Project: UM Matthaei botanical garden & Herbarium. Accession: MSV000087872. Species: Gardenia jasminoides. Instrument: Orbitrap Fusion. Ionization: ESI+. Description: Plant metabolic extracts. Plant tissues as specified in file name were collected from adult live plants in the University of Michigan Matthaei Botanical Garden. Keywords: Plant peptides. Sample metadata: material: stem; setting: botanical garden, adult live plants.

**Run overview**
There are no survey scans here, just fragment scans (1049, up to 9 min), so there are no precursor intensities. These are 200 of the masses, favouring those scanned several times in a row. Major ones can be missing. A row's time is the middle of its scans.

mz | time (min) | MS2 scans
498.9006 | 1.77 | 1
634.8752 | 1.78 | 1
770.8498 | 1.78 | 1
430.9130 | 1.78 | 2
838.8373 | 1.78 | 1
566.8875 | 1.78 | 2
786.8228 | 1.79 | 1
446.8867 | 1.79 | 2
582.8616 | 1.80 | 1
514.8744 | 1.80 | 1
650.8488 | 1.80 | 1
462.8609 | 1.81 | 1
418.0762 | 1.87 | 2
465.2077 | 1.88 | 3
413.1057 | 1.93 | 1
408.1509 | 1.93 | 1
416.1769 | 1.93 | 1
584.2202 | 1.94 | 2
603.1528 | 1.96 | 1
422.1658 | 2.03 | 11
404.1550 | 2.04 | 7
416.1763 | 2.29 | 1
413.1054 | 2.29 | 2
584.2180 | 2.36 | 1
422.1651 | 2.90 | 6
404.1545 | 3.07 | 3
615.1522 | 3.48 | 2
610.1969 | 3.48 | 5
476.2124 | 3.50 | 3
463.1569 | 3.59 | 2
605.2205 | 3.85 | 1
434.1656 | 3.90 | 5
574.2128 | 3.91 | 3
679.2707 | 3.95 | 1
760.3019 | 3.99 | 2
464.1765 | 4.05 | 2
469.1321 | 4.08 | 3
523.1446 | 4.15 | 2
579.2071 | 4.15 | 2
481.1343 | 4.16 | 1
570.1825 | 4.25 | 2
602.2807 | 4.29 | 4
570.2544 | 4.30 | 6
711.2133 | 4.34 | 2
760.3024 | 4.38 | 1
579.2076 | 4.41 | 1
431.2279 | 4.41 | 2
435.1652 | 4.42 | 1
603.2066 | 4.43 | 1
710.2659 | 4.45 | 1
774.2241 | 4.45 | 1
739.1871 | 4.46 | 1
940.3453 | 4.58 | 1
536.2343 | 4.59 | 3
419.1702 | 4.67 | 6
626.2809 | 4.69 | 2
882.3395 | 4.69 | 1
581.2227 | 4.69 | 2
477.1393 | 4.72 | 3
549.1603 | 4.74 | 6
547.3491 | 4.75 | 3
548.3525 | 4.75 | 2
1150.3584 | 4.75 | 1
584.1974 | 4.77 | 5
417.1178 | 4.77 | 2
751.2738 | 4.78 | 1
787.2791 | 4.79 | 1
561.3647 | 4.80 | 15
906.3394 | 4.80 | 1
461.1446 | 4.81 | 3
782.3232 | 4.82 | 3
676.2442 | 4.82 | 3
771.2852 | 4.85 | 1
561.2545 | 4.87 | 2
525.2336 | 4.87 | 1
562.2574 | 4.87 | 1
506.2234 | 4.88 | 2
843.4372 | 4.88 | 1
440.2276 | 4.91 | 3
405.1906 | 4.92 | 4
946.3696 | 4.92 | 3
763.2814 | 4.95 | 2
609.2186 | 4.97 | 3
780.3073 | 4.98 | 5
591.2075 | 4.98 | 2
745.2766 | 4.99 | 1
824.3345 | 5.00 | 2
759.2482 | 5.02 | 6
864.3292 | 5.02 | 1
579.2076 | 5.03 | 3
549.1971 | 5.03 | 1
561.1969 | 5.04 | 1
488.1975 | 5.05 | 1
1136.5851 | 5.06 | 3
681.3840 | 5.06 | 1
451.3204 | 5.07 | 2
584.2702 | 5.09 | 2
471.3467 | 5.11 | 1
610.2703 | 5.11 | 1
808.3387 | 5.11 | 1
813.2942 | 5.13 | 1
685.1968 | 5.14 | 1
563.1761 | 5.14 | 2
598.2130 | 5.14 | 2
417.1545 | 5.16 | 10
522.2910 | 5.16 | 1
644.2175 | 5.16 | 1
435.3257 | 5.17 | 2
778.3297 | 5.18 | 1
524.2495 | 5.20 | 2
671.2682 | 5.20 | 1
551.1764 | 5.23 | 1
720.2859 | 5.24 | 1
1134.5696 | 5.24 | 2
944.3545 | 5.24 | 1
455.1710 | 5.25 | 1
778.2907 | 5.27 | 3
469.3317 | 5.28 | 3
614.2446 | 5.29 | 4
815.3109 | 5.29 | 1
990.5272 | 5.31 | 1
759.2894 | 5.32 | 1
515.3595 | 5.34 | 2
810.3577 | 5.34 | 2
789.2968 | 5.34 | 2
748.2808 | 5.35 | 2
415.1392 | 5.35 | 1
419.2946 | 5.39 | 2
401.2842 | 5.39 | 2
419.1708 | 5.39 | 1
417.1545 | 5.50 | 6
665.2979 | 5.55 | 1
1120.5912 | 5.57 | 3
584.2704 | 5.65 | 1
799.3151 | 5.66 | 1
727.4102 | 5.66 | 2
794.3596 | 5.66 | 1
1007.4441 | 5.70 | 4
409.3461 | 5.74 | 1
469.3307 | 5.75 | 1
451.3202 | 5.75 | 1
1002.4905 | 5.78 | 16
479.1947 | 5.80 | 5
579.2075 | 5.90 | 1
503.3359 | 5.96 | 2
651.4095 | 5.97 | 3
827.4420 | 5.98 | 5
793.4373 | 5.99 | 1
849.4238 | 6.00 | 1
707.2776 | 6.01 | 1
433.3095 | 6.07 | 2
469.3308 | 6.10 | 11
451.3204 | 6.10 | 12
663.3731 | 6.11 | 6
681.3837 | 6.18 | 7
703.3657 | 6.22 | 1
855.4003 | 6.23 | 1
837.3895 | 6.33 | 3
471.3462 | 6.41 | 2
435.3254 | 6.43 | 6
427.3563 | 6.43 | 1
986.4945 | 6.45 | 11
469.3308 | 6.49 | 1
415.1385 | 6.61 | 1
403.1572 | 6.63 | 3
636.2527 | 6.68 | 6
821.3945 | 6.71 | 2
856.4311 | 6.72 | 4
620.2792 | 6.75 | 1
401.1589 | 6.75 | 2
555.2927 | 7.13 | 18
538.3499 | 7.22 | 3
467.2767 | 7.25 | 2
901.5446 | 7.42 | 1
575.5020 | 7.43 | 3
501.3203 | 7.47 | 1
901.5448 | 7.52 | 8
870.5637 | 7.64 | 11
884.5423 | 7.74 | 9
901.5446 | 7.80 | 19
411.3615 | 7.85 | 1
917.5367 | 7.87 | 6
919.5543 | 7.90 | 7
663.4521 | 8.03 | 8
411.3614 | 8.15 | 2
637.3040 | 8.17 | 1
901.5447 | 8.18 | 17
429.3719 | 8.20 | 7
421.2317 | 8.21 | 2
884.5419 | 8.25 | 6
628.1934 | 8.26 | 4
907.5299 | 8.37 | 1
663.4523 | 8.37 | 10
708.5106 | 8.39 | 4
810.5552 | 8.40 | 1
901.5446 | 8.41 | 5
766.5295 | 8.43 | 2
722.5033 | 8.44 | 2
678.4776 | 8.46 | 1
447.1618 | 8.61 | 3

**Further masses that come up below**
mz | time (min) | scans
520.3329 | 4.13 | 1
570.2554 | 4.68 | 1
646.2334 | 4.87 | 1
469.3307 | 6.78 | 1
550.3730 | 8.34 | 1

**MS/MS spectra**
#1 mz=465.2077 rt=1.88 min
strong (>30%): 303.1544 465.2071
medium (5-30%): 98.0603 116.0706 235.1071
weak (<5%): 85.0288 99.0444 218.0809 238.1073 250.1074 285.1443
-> Tentatively COC1=C(NC(CCC(N)=O)COC2OC(CO)C(O)C(O)C2O)CC(O)(CO)CC1=O or a related isomer (C19H32N2O11, [M+H]+).
Possible structures for C19H32N2O11 [M+H]+ (probability):
38% COC1=C(NC(CCC(N)=O)COC2OC(CO)C(O)C(O)C2O)CC(O)(CO)CC1=O
18% COC1=C(NC(CCC(N)=O)COC2C(CO)OC(O)C(O)C2O)CC(O)(CO)CC1=O
3% COC1=C(NC(CO)CCC(N)=O)CC(CO)(OC2C(CO)OC(O)C(O)C2O)CC1=O
41% other
Fragment ions:
465.2071 precursor
303.1544 C13H23N2O6+ (C6H10O5 lost)
285.1443 C13H21N2O5+ (C6H12O6 lost)
250.1074 C13H16NO4+
235.1071 C12H15N2O3+
116.0706 C5H10NO2+
98.0603 C5H8NO+

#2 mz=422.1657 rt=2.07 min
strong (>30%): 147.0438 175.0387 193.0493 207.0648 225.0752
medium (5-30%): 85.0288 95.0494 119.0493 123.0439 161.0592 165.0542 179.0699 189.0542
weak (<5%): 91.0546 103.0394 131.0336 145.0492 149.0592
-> Neutral formula C17H24O11 ([M+NH4]+); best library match gardenoside, SMILES COC(=O)C1=COC(OC2OC(CO)C(O)C(O)C2O)C2C1C=CC2(O)CO. Could also be Feretoside (COC(=O)C1=COC(OC2OC(CO)C(O)C(O)C2O)C2C(CO)=CC(O)C12).
Fragment ions:
225.0752 C11H13O5+ (C6H15NO6 lost)
207.0648 C11H11O4+
193.0493 C10H9O4+
189.0542 C11H9O3+
179.0699 C10H11O3+
175.0387 C10H7O3+
165.0542 C9H9O3+
161.0592 C10H9O2+
147.0438 C9H7O2+
145.0492 C6H9O4+
131.0336 C5H7O4+
123.0439 C7H7O2+
95.0494 C6H7O+
85.0288 C4H5O2+

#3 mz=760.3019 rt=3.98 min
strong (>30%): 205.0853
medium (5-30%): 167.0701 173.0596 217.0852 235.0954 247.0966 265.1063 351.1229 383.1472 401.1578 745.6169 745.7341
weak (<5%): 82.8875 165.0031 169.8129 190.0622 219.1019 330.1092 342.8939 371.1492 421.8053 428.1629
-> C34H46O18, seen as [M+NH4]+. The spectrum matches Eleutheroside E, COc1cc(C2OCC3C(c4cc(OC)c(OC5OC(CO)C(O)C(O)C5O)c(OC)c4)OCC23)cc(OC)c1OC1OC(CO)C(O)C(O)C1O (MSI level 2). No standard was run, so an isomer is possible.
Fragment ions:
401.1578 C22H25O7+
383.1472 C22H23O6+
371.1492 C21H23O6+
351.1229 C21H19O5+
265.1063 C14H17O5+
247.0966 C14H15O4+
235.0954 C13H15O4+
219.1019 C13H15O3+
217.0852 C13H13O3+
205.0853 C12H13O3+
173.0596 C11H9O2+
167.0701 C9H11O3+

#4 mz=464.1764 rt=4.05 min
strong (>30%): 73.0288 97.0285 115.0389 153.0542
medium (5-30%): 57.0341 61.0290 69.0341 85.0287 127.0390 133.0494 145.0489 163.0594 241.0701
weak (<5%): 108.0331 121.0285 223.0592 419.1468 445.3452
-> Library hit: Gaultherin; C19H26O12; [M+NH4]+; COC(=O)c1ccccc1OC1OC(COC2OCC(O)C(O)C2O)C(O)C(O)C1O. Regioisomers cannot be ruled out by MS2.
Fragment ions:
241.0701 C11H13O6+
223.0592 C11H11O5+
163.0594 C6H11O5+
153.0542 C8H9O3+
145.0489 C6H9O4+
133.0494 C5H9O4+
127.0390 C6H7O3+
121.0285 C7H5O2+
115.0389 C5H7O3+
97.0285 C5H5O2+
85.0287 C4H5O2+
73.0288 C3H5O2+
69.0341 C4H5O+
61.0290 C2H5O2+
57.0341 C3H5O+

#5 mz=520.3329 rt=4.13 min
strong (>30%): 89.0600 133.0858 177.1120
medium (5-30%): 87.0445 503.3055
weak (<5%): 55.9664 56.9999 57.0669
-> Putatively undecaethylene glycol (C22H46O12, [M+NH4]+): O(CCO)CCOCCOCCOCCOCCOCCOCCOCCOCCOCCO.
Fragment ions:
503.3055 C22H47O12+ (NH3 lost)
177.1120 C8H17O4+ from *CCOCCOCCOCCO
133.0858 C6H13O3+ from *CCOCCOCCO
89.0600 C4H9O2+ from *CCOCCO
87.0445 C4H7O2+

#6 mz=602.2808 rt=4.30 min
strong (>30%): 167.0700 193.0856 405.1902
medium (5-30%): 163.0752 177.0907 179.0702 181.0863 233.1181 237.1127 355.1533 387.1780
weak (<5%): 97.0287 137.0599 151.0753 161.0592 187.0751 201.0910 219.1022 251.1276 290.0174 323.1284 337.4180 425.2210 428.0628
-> Tentatively COc1cc(CC(CO)C(COC2OC(CO)C(O)C(O)C2O)Cc2cc(OC)c(O)c(OC)c2)cc(OC)c1O or a related isomer (C28H40O13, [M+NH4]+).
Possible structures for C28H40O13 [M+NH4]+ (probability):
23% COc1cc(CC(CO)C(COC2OC(CO)C(O)C(O)C2O)Cc2cc(OC)c(O)c(OC)c2)cc(OC)c1O
4% COCC(Cc1cc(OC)c(O)c(OC)c1)C(COC1OC(CO)C(O)C(O)C1O)Cc1cc(O)c(O)c(OC)c1
3% COc1cc(CC(CO)C(CO)Cc2cc(OC)c(OC3OC(CO)C(O)C(O)C3O)c(OC)c2)cc(OC)c1O
70% other
Fragment ions:
405.1902 C22H29O7+ (C6H15NO6 lost)
237.1127 C13H17O4+
193.0856 C11H13O3+
181.0863 C10H13O3+
179.0702 C10H11O3+
177.0907 C11H13O2+
167.0700 C9H11O3+
163.0752 C10H11O2+

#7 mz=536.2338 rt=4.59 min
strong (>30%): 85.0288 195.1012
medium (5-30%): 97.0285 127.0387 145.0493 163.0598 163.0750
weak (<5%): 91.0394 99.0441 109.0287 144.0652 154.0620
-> Tentatively C=CCc1cc(OC)c(OC2OC(COC3OC(CO)C(O)C(O)C3O)C(O)C(O)C2O)c(OC)c1 or a related isomer (C23H34O13, [M+NH4]+).
Possible structures for C23H34O13 [M+NH4]+ (probability):
23% C=CCc1cc(OC)c(OC2OC(COC3OC(CO)C(O)C(O)C3O)C(O)C(O)C2O)c(OC)c1
77% other
Fragment ions:
195.1012 C11H15O3+
163.0750 C10H11O2+
163.0598 C6H11O5+
145.0493 C6H9O4+
127.0387 C6H7O3+
97.0285 C5H5O2+
85.0288 C4H5O2+

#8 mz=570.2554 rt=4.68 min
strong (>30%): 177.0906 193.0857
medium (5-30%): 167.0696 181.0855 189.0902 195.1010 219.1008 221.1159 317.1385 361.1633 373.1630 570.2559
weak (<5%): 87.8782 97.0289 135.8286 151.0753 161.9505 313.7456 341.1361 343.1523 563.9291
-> Tentatively COc1cc(C2Oc3c(OC)cc(CCCO)cc3C2COC2OC(CO)C(O)C(O)C2O)cc(OC)c1O or a related isomer (C27H36O12, [M+NH4]+).
Possible structures for C27H36O12 [M+NH4]+ (probability):
25% COc1cc(C2Oc3c(OC)cc(CCCO)cc3C2COC2OC(CO)C(O)C(O)C2O)cc(OC)c1O
75% other
Fragment ions:
570.2559 precursor
373.1630 C21H25O6+ (C6H15NO6 lost)
361.1633 C20H25O6+
317.1385 C18H21O5+
221.1159 C13H17O3+
219.1008 C13H15O3+
195.1010 C11H15O3+
193.0857 C11H13O3+
189.0902 C12H13O2+
181.0855 C10H13O3+
177.0906 C11H13O2+
167.0696 C9H11O3+

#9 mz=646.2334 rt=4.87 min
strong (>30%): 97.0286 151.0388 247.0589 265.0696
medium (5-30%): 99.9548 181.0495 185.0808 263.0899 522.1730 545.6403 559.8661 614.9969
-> Tentatively COc1cc(C(=O)OCC2(O)COC(OCC3OC(Oc4cc(OC)c(OC)c(OC)c4)C(O)C(O)C3O)C2O)ccc1O or a related isomer (C28H36O16, [M+NH4]+).
Possible structures for C28H36O16 [M+NH4]+ (probability):
36% COc1cc(C(=O)OCC2(O)COC(OCC3OC(Oc4cc(OC)c(OC)c(OC)c4)C(O)C(O)C3O)C2O)ccc1O
11% COc1cc(C(=O)OCC2(O)COC(OC3C(Oc4cc(OC)c(OC)c(OC)c4)OC(CO)C(O)C3O)C2O)ccc1O
53% other
Fragment ions:
265.0696 C13H13O6+
263.0899 C14H15O5+
247.0589 C13H11O5+
185.0808 C9H13O4+
181.0495 C9H9O4+
151.0388 C8H7O3+
97.0286 C5H5O2+

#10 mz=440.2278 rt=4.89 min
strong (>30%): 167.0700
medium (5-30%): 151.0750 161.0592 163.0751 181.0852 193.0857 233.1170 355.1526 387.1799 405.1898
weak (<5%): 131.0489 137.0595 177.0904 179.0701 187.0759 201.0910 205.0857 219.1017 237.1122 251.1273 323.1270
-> [M+NH4]+ of C22H30O8; best candidate, uncertain: 5,5'-Dimethoxysecoisolariciresinol, COc1cc(CC(CO)C(CO)Cc2cc(OC)c(O)c(OC)c2)cc(OC)c1O. Likely class: Dibenzylbutane lignans.
Possible structures for C22H30O8 [M+NH4]+ (probability):
54% 5,5'-Dimethoxysecoisolariciresinol, COc1cc(CC(CO)C(CO)Cc2cc(OC)c(O)c(OC)c2)cc(OC)c1O
46% other
Fragment ions:
405.1898 C22H29O7+ (H2O + NH3 lost)
387.1799 C22H27O6+ (2 H2O + NH3 lost)
355.1526 C21H23O5+
323.1270 C20H19O4+
237.1122 C13H17O4+
233.1170 C14H17O3+
193.0857 C11H13O3+
181.0852 C10H13O3+
167.0700 C9H11O3+
163.0751 C10H11O2+
161.0592 C10H9O2+
151.0750 C9H11O2+

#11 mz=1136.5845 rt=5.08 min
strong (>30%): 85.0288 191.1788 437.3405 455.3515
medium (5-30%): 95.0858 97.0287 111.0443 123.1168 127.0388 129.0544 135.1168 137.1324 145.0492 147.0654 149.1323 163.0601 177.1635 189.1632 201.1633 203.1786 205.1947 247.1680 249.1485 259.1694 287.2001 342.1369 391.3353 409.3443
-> Tentatively Lablaboside B, CC1OC(OC2C(OC3C(OC4CCC5(C)C(CCC6(C)C5CC=C5C7CC(C)(C)CCC7(C(=O)OC7OC(CO)C(O)C(O)C7O)CCC56C)C4(C)CO)OC(C(=O)O)C(O)C3O)OC(CO)C(O)C2O)C(O)C(O)C1O or a related isomer (C54H86O24, [M+NH4]+).
Fragment ions:
455.3515 C30H47O3+
437.3405 C30H45O2+
409.3443 C29H45O+
391.3353 C29H43+
287.2001 C19H27O2+
259.1694 C17H23O2+
249.1485 C15H21O3+
247.1680 C16H23O2+
205.1947 C15H25+
203.1786 C15H23+
201.1633 C15H21+
191.1788 C14H23+
189.1632 C14H21+
177.1635 C13H21+
163.0601 C6H11O5+
149.1323 C11H17+
147.0654 C6H11O4+
145.0492 C6H9O4+
137.1324 C10H17+
135.1168 C10H15+
129.0544 C6H9O3+
127.0388 C6H7O3+
123.1168 C9H15+
111.0443 C6H7O2+
97.0287 C5H5O2+
95.0858 C7H11+
85.0288 C4H5O2+

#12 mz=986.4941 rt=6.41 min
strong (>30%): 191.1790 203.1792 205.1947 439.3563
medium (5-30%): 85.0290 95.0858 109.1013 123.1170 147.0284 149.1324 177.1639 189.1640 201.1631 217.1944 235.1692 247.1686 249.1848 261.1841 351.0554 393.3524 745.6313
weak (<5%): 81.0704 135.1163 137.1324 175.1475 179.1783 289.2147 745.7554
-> Tentatively COC(=O)COC1OC2C(O)C(OC3CCC4(C)C(CCC5(C)C4CC=C4C6CC(C)(C)CCC6(C(=O)OC6OC(CO)C(O)C(O)C6O)CCC45C)C3(C)C)OC(C(=O)O)C2OC1(O)C(=O)O or a related isomer (C48H72O20, [M+NH4]+).
Fragment ions:
439.3563 C30H47O2+
393.3524 C29H45+
351.0554 C12H15O12+
289.2147 C19H29O2+
261.1841 C17H25O2+
249.1848 C16H25O2+
247.1686 C16H23O2+
235.1692 C15H23O2+
217.1944 C16H25+
205.1947 C15H25+
203.1792 C15H23+
201.1631 C15H21+
191.1790 C14H23+
189.1640 C14H21+
177.1639 C13H21+
175.1475 C13H19+
149.1324 C11H17+
147.0284 C5H7O5+
135.1163 C10H15+
123.1170 C9H15+
109.1013 C8H13+
95.0858 C7H11+
85.0290 C4H5O2+

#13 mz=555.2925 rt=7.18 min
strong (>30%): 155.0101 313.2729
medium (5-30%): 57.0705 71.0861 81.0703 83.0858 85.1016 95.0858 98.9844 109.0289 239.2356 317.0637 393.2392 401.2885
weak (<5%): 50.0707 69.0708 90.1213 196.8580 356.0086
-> Likely the lipid LPI 16:0 (C25H49O12P, [M+H-H2O]+).
Fragment ions:
401.2885 C22H41O6+ (C3H7O5P lost)
393.2392 C19H38O6P+ (C6H10O5 lost)
317.0637 C9H18O10P+
313.2729 C19H37O3+
239.2356 C16H31O+
155.0101 C3H8O5P+
109.0289 C6H5O2+
98.9844 H4O4P+
95.0858 C7H11+
85.1016 C6H13+
83.0858 C6H11+
81.0703 C6H9+
71.0861 C5H11+
57.0705 C4H9+

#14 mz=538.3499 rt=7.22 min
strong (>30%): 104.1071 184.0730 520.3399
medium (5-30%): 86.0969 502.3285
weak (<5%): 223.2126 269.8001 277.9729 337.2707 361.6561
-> Likely the lipid LPC 18:1;O (C26H52NO8P, [M+H]+).
Fragment ions:
520.3399 C26H51NO7P+ (H2O lost)
502.3285 C26H49NO6P+ (2 H2O lost)
184.0730 C5H15NO4P+
104.1071 C5H14NO+
86.0969 C5H12N+

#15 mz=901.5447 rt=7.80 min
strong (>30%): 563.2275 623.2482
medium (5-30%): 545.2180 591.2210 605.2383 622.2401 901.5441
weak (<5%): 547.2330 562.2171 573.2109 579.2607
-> Tentatively C=CC1=C(C)C2=NC1=CC1=NC(=C(CC)C1=CO)C=c1[nH]c3c(c1C)C(=O)C(O)(C(=O)OC)C=3C1=NC(=C2)C(C)C1CCC(=O)OCC=C(C)CCCC(C)CCCC(C)CCCC(C)C or a related isomer (C55H72N4O7, [M+H]+).
Fragment ions:
901.5441 precursor
623.2482 C35H35N4O7+
622.2401 C35H34N4O7+•
605.2383 C35H33N4O6+
591.2210 C34H31N4O6+
563.2275 C33H31N4O5+
547.2330 C33H31N4O4+
545.2180 C33H29N4O4+

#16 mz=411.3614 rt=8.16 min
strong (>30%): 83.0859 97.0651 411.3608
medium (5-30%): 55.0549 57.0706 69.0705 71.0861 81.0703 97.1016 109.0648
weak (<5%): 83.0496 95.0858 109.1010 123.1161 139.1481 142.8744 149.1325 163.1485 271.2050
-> [M+H]+ of C29H46O; best candidate, uncertain: Stigmasta-4,22-dien-3-one, CCC(C=CC(C)C1CCC2C3CCC4=CC(=O)CCC4(C)C3CCC12C)C(C)C.
Possible structures for C29H46O [M+H]+ (probability):
59% Stigmasta-4,22-dien-3-one, CCC(C=CC(C)C1CCC2C3CCC4=CC(=O)CCC4(C)C3CCC12C)C(C)C
41% other
Fragment ions:
411.3608 precursor
271.2050 C19H27O+ (C10H20 lost)
109.1010 C8H13+
109.0648 C7H9O+
97.1016 C7H13+
97.0651 C6H9O+
83.0859 C6H11+
81.0703 C6H9+
71.0861 C5H11+
69.0705 C5H9+
57.0706 C4H9+
55.0549 C4H7+

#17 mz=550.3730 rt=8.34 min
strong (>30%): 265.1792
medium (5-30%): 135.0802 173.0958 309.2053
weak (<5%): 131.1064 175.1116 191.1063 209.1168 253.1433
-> [M+NH4]+ of C31H48O7; best candidate, uncertain: CCCCOCCOCC(O)COc1ccc(C(C)(C)c2ccc(OCC(O)COCCCC)cc2)cc1. Likely class: Benzene and substituted derivatives.
Possible structures for C31H48O7 [M+NH4]+ (probability):
65% CCCCOCCOCC(O)COc1ccc(C(C)(C)c2ccc(OCC(O)COCCCC)cc2)cc1
3% CC(C)COCCOCC(O)COc1ccc(C(C)(C)c2ccc(OCC(O)COCC(C)C)cc2)cc1 (in silico)
32% other
Fragment ions:
309.2053 C18H29O4+
265.1792 C16H25O3+
253.1433 C14H21O4+
173.0958 C12H13O+
135.0802 C9H11O+

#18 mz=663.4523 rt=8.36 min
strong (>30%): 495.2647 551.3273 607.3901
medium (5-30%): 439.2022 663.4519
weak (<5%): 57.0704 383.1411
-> Level 2: Tris(2,4-di-tert-butylphenyl)phosphate | C42H63O4P | [M+H]+ | CC(C)(C)c1ccc(OP(=O)(Oc2ccc(C(C)(C)C)cc2C(C)(C)C)Oc2ccc(C(C)(C)C)cc2C(C)(C)C)c(C(C)(C)C)c1.
Fragment ions:
663.4519 precursor
607.3901 C38H56O4P+ (C4H8 lost)
551.3273 C34H48O4P+ (C8H16 lost)
495.2647 C30H40O4P+ (C12H24 lost)
439.2022 C26H32O4P+
383.1411 C22H24O4P+

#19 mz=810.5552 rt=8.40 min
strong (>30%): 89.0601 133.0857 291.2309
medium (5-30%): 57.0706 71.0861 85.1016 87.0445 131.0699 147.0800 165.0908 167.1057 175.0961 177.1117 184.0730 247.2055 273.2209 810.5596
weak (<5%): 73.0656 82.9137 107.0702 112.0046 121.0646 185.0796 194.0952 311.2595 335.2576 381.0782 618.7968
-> Tentatively CCCCCCCCCc1ccc(OCCOCCOCCOCCOCCOCCOCCOCCOCCOCCOCCOCCOCCO)cc1 or a related isomer (C41H76O14, [M+NH4]+).
Possible structures for C41H76O14 [M+NH4]+ (probability):
23% CCCCCCCCCc1ccc(OCCOCCOCCOCCOCCOCCOCCOCCOCCOCCOCCOCCOCCO)cc1
5% CCCCCCC(C)(C)c1ccc(OCCOCCOCCOCCOCCOCCOCCOCCOCCOCCOCCOCCOCCO)cc1
5% CCC(C)CCC(CC)c1ccc(OCCOCCOCCOCCOCCOCCOCCOCCOCCOCCOCCOCCOCCO)cc1
3% CCCCCC(C)(CC)c1ccc(OCCOCCOCCOCCOCCOCCOCCOCCOCCOCCOCCOCCOCCO)cc1
64% other
Fragment ions:
810.5596 precursor
335.2576 C21H35O3+
291.2309 C19H31O2+
273.2209 C19H29O+
247.2055 C17H27O+
177.1117 C8H17O4+
175.0961 C8H15O4+
167.1057 C10H15O2+
165.0908 C10H13O2+
147.0800 C10H11O+
133.0857 C6H13O3+
131.0699 C6H11O3+
121.0646 C8H9O+
89.0601 C4H9O2+
87.0445 C4H7O2+
85.1016 C6H13+
71.0861 C5H11+
57.0706 C4H9+

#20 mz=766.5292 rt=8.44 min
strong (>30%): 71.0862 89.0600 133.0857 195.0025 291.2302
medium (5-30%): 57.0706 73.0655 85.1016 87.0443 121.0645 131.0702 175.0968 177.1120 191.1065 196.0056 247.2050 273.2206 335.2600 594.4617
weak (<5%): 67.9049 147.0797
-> Tentatively CCCCCCCCCc1ccc(OCCOCCOCCOCCOCCOCCOCCOCCOCCOCCOCCOCCO)cc1 or a related isomer (C39H72O13, [M+NH4]+).
Possible structures for C39H72O13 [M+NH4]+ (probability):
34% CCCCCCCCCc1ccc(OCCOCCOCCOCCOCCOCCOCCOCCOCCOCCOCCOCCO)cc1
10% CCCCCCC(C)(C)c1ccc(OCCOCCOCCOCCOCCOCCOCCOCCOCCOCCOCCOCCO)cc1
6% CCC(C)CCC(CC)c1ccc(OCCOCCOCCOCCOCCOCCOCCOCCOCCOCCOCCOCCO)cc1
3% CCCCC(CCCC)c1ccc(OCCOCCOCCOCCOCCOCCOCCOCCOCCOCCOCCOCCO)cc1
47% other
Fragment ions:
291.2302 C19H31O2+
273.2206 C19H29O+
247.2050 C17H27O+
191.1065 C12H15O2+
177.1120 C8H17O4+
175.0968 C8H15O4+
147.0797 C10H11O+
133.0857 C6H13O3+
131.0702 C6H11O3+
121.0645 C8H9O+
89.0600 C4H9O2+
87.0443 C4H7O2+
85.1016 C6H13+
73.0655 C4H9O+
71.0862 C5H11+
57.0706 C4H9+

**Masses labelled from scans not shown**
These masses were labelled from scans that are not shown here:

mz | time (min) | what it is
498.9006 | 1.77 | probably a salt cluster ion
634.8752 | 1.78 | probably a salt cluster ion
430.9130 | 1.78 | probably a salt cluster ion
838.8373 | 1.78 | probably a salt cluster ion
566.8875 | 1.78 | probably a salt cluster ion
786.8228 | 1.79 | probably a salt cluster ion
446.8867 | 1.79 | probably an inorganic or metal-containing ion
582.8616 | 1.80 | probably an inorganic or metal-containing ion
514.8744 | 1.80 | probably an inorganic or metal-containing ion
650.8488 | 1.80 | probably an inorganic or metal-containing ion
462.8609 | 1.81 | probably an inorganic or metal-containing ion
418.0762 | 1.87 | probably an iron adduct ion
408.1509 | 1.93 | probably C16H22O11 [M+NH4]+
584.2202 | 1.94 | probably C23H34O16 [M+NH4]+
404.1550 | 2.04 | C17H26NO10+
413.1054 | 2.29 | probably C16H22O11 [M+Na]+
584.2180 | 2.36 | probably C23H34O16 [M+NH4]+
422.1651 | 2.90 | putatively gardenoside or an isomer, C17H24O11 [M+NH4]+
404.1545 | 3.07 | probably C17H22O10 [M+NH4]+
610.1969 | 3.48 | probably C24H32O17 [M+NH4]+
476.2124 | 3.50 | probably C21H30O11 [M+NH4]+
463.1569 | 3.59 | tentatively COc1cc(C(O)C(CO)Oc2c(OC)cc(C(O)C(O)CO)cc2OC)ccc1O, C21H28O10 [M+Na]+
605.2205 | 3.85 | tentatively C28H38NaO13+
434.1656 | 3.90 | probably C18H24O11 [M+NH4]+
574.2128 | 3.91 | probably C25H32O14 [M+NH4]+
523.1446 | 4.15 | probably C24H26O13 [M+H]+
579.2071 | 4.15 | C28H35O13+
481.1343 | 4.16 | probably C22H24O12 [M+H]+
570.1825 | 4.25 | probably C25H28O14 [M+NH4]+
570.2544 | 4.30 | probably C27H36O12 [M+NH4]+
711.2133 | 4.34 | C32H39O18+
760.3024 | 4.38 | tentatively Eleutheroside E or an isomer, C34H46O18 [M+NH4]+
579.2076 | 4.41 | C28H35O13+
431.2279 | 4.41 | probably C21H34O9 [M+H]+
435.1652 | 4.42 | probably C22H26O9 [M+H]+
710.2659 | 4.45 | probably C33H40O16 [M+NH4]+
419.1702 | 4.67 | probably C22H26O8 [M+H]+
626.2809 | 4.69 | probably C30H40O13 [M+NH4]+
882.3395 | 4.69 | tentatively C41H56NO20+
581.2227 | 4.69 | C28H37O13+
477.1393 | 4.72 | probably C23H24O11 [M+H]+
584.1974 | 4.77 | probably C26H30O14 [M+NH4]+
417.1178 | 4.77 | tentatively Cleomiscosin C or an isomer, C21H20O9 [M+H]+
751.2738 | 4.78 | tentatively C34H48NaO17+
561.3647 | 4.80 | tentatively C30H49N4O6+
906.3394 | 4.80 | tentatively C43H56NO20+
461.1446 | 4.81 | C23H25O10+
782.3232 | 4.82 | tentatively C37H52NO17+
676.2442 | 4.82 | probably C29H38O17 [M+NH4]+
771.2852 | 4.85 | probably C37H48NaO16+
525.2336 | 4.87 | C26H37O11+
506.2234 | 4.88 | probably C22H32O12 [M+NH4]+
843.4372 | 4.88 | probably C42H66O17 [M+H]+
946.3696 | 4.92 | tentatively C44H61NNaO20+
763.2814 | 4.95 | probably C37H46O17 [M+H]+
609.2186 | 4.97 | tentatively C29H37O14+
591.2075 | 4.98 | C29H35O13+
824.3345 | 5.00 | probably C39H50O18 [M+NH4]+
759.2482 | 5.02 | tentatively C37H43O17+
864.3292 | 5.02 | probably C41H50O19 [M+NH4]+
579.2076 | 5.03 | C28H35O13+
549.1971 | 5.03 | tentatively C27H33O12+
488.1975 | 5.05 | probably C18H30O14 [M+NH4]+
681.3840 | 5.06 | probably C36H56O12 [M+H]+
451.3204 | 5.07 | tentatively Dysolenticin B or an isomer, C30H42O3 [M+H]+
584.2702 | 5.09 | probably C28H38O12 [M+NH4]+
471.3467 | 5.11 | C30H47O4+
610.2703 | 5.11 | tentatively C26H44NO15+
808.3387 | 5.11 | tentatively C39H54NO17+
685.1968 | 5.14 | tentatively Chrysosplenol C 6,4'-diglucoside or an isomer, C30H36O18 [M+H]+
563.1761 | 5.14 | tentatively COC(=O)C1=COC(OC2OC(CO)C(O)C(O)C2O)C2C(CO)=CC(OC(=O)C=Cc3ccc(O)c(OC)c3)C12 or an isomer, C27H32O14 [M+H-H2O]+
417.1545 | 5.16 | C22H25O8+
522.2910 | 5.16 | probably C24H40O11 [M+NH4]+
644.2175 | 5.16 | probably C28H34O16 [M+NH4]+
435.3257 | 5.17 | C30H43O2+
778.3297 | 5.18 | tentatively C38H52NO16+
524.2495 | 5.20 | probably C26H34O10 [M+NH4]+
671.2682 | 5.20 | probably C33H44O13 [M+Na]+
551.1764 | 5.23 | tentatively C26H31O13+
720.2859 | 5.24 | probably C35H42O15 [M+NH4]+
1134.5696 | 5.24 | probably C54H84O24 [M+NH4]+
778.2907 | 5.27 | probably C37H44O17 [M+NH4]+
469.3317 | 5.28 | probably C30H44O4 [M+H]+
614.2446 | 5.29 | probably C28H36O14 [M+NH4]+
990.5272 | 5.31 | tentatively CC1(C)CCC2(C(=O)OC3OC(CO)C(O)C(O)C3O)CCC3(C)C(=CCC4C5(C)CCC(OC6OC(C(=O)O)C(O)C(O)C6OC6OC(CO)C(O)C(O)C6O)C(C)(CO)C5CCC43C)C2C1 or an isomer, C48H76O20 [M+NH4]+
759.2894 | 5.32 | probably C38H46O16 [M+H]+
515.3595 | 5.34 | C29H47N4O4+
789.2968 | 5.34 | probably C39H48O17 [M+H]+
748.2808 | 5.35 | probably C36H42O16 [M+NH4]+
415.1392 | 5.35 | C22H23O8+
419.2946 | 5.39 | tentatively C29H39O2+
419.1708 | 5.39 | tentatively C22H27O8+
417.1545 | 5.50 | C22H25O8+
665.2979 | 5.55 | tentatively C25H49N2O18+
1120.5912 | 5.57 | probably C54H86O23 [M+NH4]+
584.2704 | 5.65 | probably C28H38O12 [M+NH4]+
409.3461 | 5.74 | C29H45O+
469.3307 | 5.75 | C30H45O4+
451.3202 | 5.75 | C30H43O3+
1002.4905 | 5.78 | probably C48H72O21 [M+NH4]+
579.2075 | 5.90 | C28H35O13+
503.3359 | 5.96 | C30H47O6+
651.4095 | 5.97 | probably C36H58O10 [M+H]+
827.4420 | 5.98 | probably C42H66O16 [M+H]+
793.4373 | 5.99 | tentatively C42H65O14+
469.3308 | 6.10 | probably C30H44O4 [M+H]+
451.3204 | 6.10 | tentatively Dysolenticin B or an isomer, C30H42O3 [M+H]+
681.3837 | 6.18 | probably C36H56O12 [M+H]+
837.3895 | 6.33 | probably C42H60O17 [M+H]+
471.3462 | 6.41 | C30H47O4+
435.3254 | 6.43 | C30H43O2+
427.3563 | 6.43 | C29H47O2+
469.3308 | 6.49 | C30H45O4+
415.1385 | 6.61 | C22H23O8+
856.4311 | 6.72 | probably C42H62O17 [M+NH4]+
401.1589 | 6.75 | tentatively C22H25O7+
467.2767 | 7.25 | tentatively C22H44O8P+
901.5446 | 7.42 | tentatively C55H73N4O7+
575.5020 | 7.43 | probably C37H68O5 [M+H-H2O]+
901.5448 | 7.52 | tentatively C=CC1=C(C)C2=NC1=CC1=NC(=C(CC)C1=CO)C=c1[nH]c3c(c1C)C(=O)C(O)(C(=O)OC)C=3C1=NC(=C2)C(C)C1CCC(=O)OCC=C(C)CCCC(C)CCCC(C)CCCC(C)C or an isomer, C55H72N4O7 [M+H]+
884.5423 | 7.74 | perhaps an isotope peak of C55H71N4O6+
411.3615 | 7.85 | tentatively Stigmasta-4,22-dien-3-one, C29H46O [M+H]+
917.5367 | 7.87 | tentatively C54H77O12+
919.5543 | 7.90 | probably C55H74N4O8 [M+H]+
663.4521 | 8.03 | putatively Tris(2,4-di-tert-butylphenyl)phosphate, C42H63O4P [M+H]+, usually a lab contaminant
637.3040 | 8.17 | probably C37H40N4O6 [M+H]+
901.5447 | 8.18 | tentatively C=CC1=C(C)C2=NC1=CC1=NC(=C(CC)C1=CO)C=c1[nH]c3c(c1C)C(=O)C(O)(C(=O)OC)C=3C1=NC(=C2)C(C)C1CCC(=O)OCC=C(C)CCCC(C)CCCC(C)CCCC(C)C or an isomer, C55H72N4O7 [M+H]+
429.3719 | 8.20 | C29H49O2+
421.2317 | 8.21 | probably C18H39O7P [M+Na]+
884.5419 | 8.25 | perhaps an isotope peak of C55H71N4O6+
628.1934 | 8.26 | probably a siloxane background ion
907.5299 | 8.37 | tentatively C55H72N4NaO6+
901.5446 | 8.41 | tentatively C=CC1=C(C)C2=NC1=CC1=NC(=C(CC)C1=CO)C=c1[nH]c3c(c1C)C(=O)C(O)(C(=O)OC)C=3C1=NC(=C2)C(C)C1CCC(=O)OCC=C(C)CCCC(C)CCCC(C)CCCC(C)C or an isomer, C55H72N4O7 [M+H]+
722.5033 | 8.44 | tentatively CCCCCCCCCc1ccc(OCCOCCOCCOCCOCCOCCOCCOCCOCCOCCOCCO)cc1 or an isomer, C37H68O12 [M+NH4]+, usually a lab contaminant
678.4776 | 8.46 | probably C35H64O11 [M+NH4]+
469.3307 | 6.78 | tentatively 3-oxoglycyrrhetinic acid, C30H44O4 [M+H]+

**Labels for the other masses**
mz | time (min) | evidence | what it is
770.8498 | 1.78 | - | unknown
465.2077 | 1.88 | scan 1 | tentatively COC1=C(NC(CCC(N)=O)COC2OC(CO)C(O)C(O)C2O)CC(O)(CO)CC1=O or an isomer, C19H32N2O11 [M+H]+
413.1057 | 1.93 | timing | probably [M+Na]+ of the molecule that gives 408.1509 (C16H22O11)
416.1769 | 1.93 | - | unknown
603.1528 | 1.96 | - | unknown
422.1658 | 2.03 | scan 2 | putatively gardenoside or an isomer, C17H24O11 [M+NH4]+
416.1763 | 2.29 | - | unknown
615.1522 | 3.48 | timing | probably [M+Na]+ of the molecule that gives 610.1969 (C24H32O17)
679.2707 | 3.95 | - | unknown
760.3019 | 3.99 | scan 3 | putatively Eleutheroside E or an isomer, C34H46O18 [M+NH4]+
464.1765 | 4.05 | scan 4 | putatively Gaultherin or an isomer, C19H26O12 [M+NH4]+
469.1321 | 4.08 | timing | probably [M+Na]+ of the molecule that gives 464.1765 (putatively Gaultherin or an isomer)
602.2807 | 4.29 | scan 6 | tentatively COc1cc(CC(CO)C(COC2OC(CO)C(O)C(O)C2O)Cc2cc(OC)c(O)c(OC)c2)cc(OC)c1O or an isomer, C28H40O13 [M+NH4]+
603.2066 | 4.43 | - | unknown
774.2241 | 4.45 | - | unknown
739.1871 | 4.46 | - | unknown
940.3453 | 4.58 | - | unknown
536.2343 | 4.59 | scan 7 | tentatively C=CCc1cc(OC)c(OC2OC(COC3OC(CO)C(O)C(O)C3O)C(O)C(O)C2O)c(OC)c1 or an isomer, C23H34O13 [M+NH4]+
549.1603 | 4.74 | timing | probably [M+H-H2O]+ of the molecule that gives 584.1974 (C26H30O14)
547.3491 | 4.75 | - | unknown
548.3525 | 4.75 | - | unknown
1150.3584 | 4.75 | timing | probably [2M+NH4]+ of the molecule that gives 584.1974 (C26H30O14)
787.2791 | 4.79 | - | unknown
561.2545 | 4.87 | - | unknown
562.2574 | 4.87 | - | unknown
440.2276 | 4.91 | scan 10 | tentatively 5,5'-Dimethoxysecoisolariciresinol, C22H30O8 [M+NH4]+
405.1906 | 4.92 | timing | probably [M+H-H2O]+ of the molecule that gives 440.2276 (tentatively 5,5'-Dimethoxysecoisolariciresinol)
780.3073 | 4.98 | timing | probably [M+NH4]+ of the molecule that gives 763.2814 (C37H46O17)
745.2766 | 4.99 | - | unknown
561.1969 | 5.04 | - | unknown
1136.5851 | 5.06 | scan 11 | tentatively Lablaboside B or an isomer, C54H86O24 [M+NH4]+
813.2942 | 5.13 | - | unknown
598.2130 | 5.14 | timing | probably [M+NH4]+ of the molecule that gives 563.1761 (C27H32O14)
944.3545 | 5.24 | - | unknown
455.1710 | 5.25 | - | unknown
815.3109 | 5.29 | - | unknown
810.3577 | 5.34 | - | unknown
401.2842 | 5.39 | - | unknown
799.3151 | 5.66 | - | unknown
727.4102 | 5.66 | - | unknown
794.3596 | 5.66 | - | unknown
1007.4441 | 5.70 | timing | probably [M+Na]+ of the molecule that gives 1002.4905 (C48H72O21)
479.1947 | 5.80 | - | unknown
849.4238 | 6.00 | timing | probably [M+Na]+ of the molecule that gives 827.4420 (C42H66O16)
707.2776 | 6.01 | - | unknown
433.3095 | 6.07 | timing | probably [M+H-H2O]+ of the molecule that gives 451.3204 (tentatively Dysolenticin B or an isomer)
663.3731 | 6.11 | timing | probably [M+H-H2O]+ of the molecule that gives 681.3837 (C36H56O12)
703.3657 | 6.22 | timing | probably [M+Na]+ of the molecule that gives 681.3837 (C36H56O12)
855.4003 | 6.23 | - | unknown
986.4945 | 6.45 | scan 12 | tentatively COC(=O)COC1OC2C(O)C(OC3CCC4(C)C(CCC5(C)C4CC=C4C6CC(C)(C)CCC6(C(=O)OC6OC(CO)C(O)C(O)C6O)CCC45C)C3(C)C)OC(C(=O)O)C2OC1(O)C(=O)O or an isomer, C48H72O20 [M+NH4]+
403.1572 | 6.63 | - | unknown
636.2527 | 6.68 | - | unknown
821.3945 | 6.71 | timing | probably [M+H-H2O]+ of the molecule that gives 856.4311 (C42H62O17)
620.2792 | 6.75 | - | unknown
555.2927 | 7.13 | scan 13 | likely LPI 16:0, C25H49O12P [M+H-H2O]+
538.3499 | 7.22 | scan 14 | likely LPC 18:1;O, C26H52NO8P [M+H]+
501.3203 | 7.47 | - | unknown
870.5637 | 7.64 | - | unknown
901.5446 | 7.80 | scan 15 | tentatively C=CC1=C(C)C2=NC1=CC1=NC(=C(CC)C1=CO)C=c1[nH]c3c(c1C)C(=O)C(O)(C(=O)OC)C=3C1=NC(=C2)C(C)C1CCC(=O)OCC=C(C)CCCC(C)CCCC(C)CCCC(C)C or an isomer, C55H72N4O7 [M+H]+
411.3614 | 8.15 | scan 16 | tentatively Stigmasta-4,22-dien-3-one, C29H46O [M+H]+
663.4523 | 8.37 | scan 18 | putatively Tris(2,4-di-tert-butylphenyl)phosphate, C42H63O4P [M+H]+, usually a lab contaminant
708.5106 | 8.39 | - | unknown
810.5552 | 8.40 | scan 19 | tentatively CCCCCCCCCc1ccc(OCCOCCOCCOCCOCCOCCOCCOCCOCCOCCOCCOCCOCCO)cc1 or an isomer, C41H76O14 [M+NH4]+, usually a lab contaminant
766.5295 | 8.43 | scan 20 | tentatively CCCCCCCCCc1ccc(OCCOCCOCCOCCOCCOCCOCCOCCOCCOCCOCCOCCO)cc1 or an isomer, C39H72O13 [M+NH4]+, usually a lab contaminant
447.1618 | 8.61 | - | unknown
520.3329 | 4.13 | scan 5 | putatively undecaethylene glycol, C22H46O12 [M+NH4]+, usually a lab contaminant
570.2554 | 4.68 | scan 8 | tentatively COc1cc(C2Oc3c(OC)cc(CCCO)cc3C2COC2OC(CO)C(O)C(O)C2O)cc(OC)c1O or an isomer, C27H36O12 [M+NH4]+
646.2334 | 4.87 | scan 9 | tentatively COc1cc(C(=O)OCC2(O)COC(OCC3OC(Oc4cc(OC)c(OC)c(OC)c4)C(O)C(O)C3O)C2O)ccc1O or an isomer, C28H36O16 [M+NH4]+
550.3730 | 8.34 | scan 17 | tentatively CCCCOCCOCC(O)COc1ccc(C(C)(C)c2ccc(OCC(O)COCCCC)cc2)cc1, C31H48O7 [M+NH4]+, usually a lab contaminant

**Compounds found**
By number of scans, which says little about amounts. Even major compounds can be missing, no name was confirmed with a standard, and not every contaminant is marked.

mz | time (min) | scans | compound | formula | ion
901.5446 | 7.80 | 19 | tentatively C=CC1=C(C)C2=NC1=CC1=NC(=C(CC)C1=CO)C=c1[nH]c3c(c1C)C(=O)C(O)(C(=O)OC)C=3C1=NC(=C2)C(C)C1CCC(=O)OCC=C(C)CCCC(C)CCCC(C)CCCC(C)C or an isomer | C55H72N4O7 | [M+H]+
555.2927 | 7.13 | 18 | likely LPI 16:0 | C25H49O12P | [M+H-H2O]+
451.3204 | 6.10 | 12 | tentatively Dysolenticin B or an isomer | C30H42O3 | [M+H]+
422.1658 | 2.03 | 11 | putatively gardenoside or an isomer | C17H24O11 | [M+NH4]+
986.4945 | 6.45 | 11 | tentatively COC(=O)COC1OC2C(O)C(OC3CCC4(C)C(CCC5(C)C4CC=C4C6CC(C)(C)CCC6(C(=O)OC6OC(CO)C(O)C(O)C6O)CCC45C)C3(C)C)OC(C(=O)O)C2OC1(O)C(=O)O or an isomer | C48H72O20 | [M+NH4]+
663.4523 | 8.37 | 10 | putatively Tris(2,4-di-tert-butylphenyl)phosphate, usually a lab contaminant | C42H63O4P | [M+H]+
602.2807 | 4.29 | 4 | tentatively COc1cc(CC(CO)C(COC2OC(CO)C(O)C(O)C2O)Cc2cc(OC)c(O)c(OC)c2)cc(OC)c1O or an isomer | C28H40O13 | [M+NH4]+
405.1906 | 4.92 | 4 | tentatively 5,5'-Dimethoxysecoisolariciresinol | C22H30O8 | probably [M+H-H2O]+
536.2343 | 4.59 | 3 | tentatively C=CCc1cc(OC)c(OC2OC(COC3OC(CO)C(O)C(O)C3O)C(O)C(O)C2O)c(OC)c1 or an isomer | C23H34O13 | [M+NH4]+
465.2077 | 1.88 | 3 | tentatively COC1=C(NC(CCC(N)=O)COC2OC(CO)C(O)C(O)C2O)CC(O)(CO)CC1=O or an isomer | C19H32N2O11 | [M+H]+
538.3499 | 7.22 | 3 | likely LPC 18:1;O | C26H52NO8P | [M+H]+
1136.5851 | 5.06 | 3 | tentatively Lablaboside B or an isomer | C54H86O24 | [M+NH4]+
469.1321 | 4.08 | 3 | putatively Gaultherin or an isomer | C19H26O12 | probably [M+Na]+
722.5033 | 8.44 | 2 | tentatively CCCCCCCCCc1ccc(OCCOCCOCCOCCOCCOCCOCCOCCOCCOCCOCCO)cc1 or an isomer, usually a lab contaminant | C37H68O12 | [M+NH4]+
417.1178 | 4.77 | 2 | tentatively Cleomiscosin C or an isomer | C21H20O9 | [M+H]+
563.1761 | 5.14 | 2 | tentatively COC(=O)C1=COC(OC2OC(CO)C(O)C(O)C2O)C2C(CO)=CC(OC(=O)C=Cc3ccc(O)c(OC)c3)C12 or an isomer | C27H32O14 | [M+H-H2O]+
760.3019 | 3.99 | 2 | putatively Eleutheroside E or an isomer | C34H46O18 | [M+NH4]+
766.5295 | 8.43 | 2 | tentatively CCCCCCCCCc1ccc(OCCOCCOCCOCCOCCOCCOCCOCCOCCOCCOCCOCCO)cc1 or an isomer, usually a lab contaminant | C39H72O13 | [M+NH4]+
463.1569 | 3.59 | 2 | tentatively COc1cc(C(O)C(CO)Oc2c(OC)cc(C(O)C(O)CO)cc2OC)ccc1O | C21H28O10 | [M+Na]+
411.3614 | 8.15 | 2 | tentatively Stigmasta-4,22-dien-3-one | C29H46O | [M+H]+
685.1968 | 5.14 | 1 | tentatively Chrysosplenol C 6,4'-diglucoside or an isomer | C30H36O18 | [M+H]+
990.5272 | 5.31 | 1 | tentatively CC1(C)CCC2(C(=O)OC3OC(CO)C(O)C(O)C3O)CCC3(C)C(=CCC4C5(C)CCC(OC6OC(C(=O)O)C(O)C(O)C6OC6OC(CO)C(O)C(O)C6O)C(C)(CO)C5CCC43C)C2C1 or an isomer | C48H76O20 | [M+NH4]+
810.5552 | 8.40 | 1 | tentatively CCCCCCCCCc1ccc(OCCOCCOCCOCCOCCOCCOCCOCCOCCOCCOCCOCCOCCO)cc1 or an isomer, usually a lab contaminant | C41H76O14 | [M+NH4]+
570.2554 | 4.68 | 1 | tentatively COc1cc(C2Oc3c(OC)cc(CCCO)cc3C2COC2OC(CO)C(O)C(O)C2O)cc(OC)c1O or an isomer | C27H36O12 | [M+NH4]+
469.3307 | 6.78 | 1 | tentatively 3-oxoglycyrrhetinic acid | C30H44O4 | [M+H]+
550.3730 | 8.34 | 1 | tentatively CCCCOCCOCC(O)COc1ccc(C(C)(C)c2ccc(OCC(O)COCCCC)cc2)cc1, usually a lab contaminant | C31H48O7 | [M+NH4]+
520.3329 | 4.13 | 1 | putatively undecaethylene glycol, usually a lab contaminant | C22H46O12 | [M+NH4]+
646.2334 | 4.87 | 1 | tentatively COc1cc(C(=O)OCC2(O)COC(OCC3OC(Oc4cc(OC)c(OC)c(OC)c4)C(O)C(O)C3O)C2O)ccc1O or an isomer | C28H36O16 | [M+NH4]+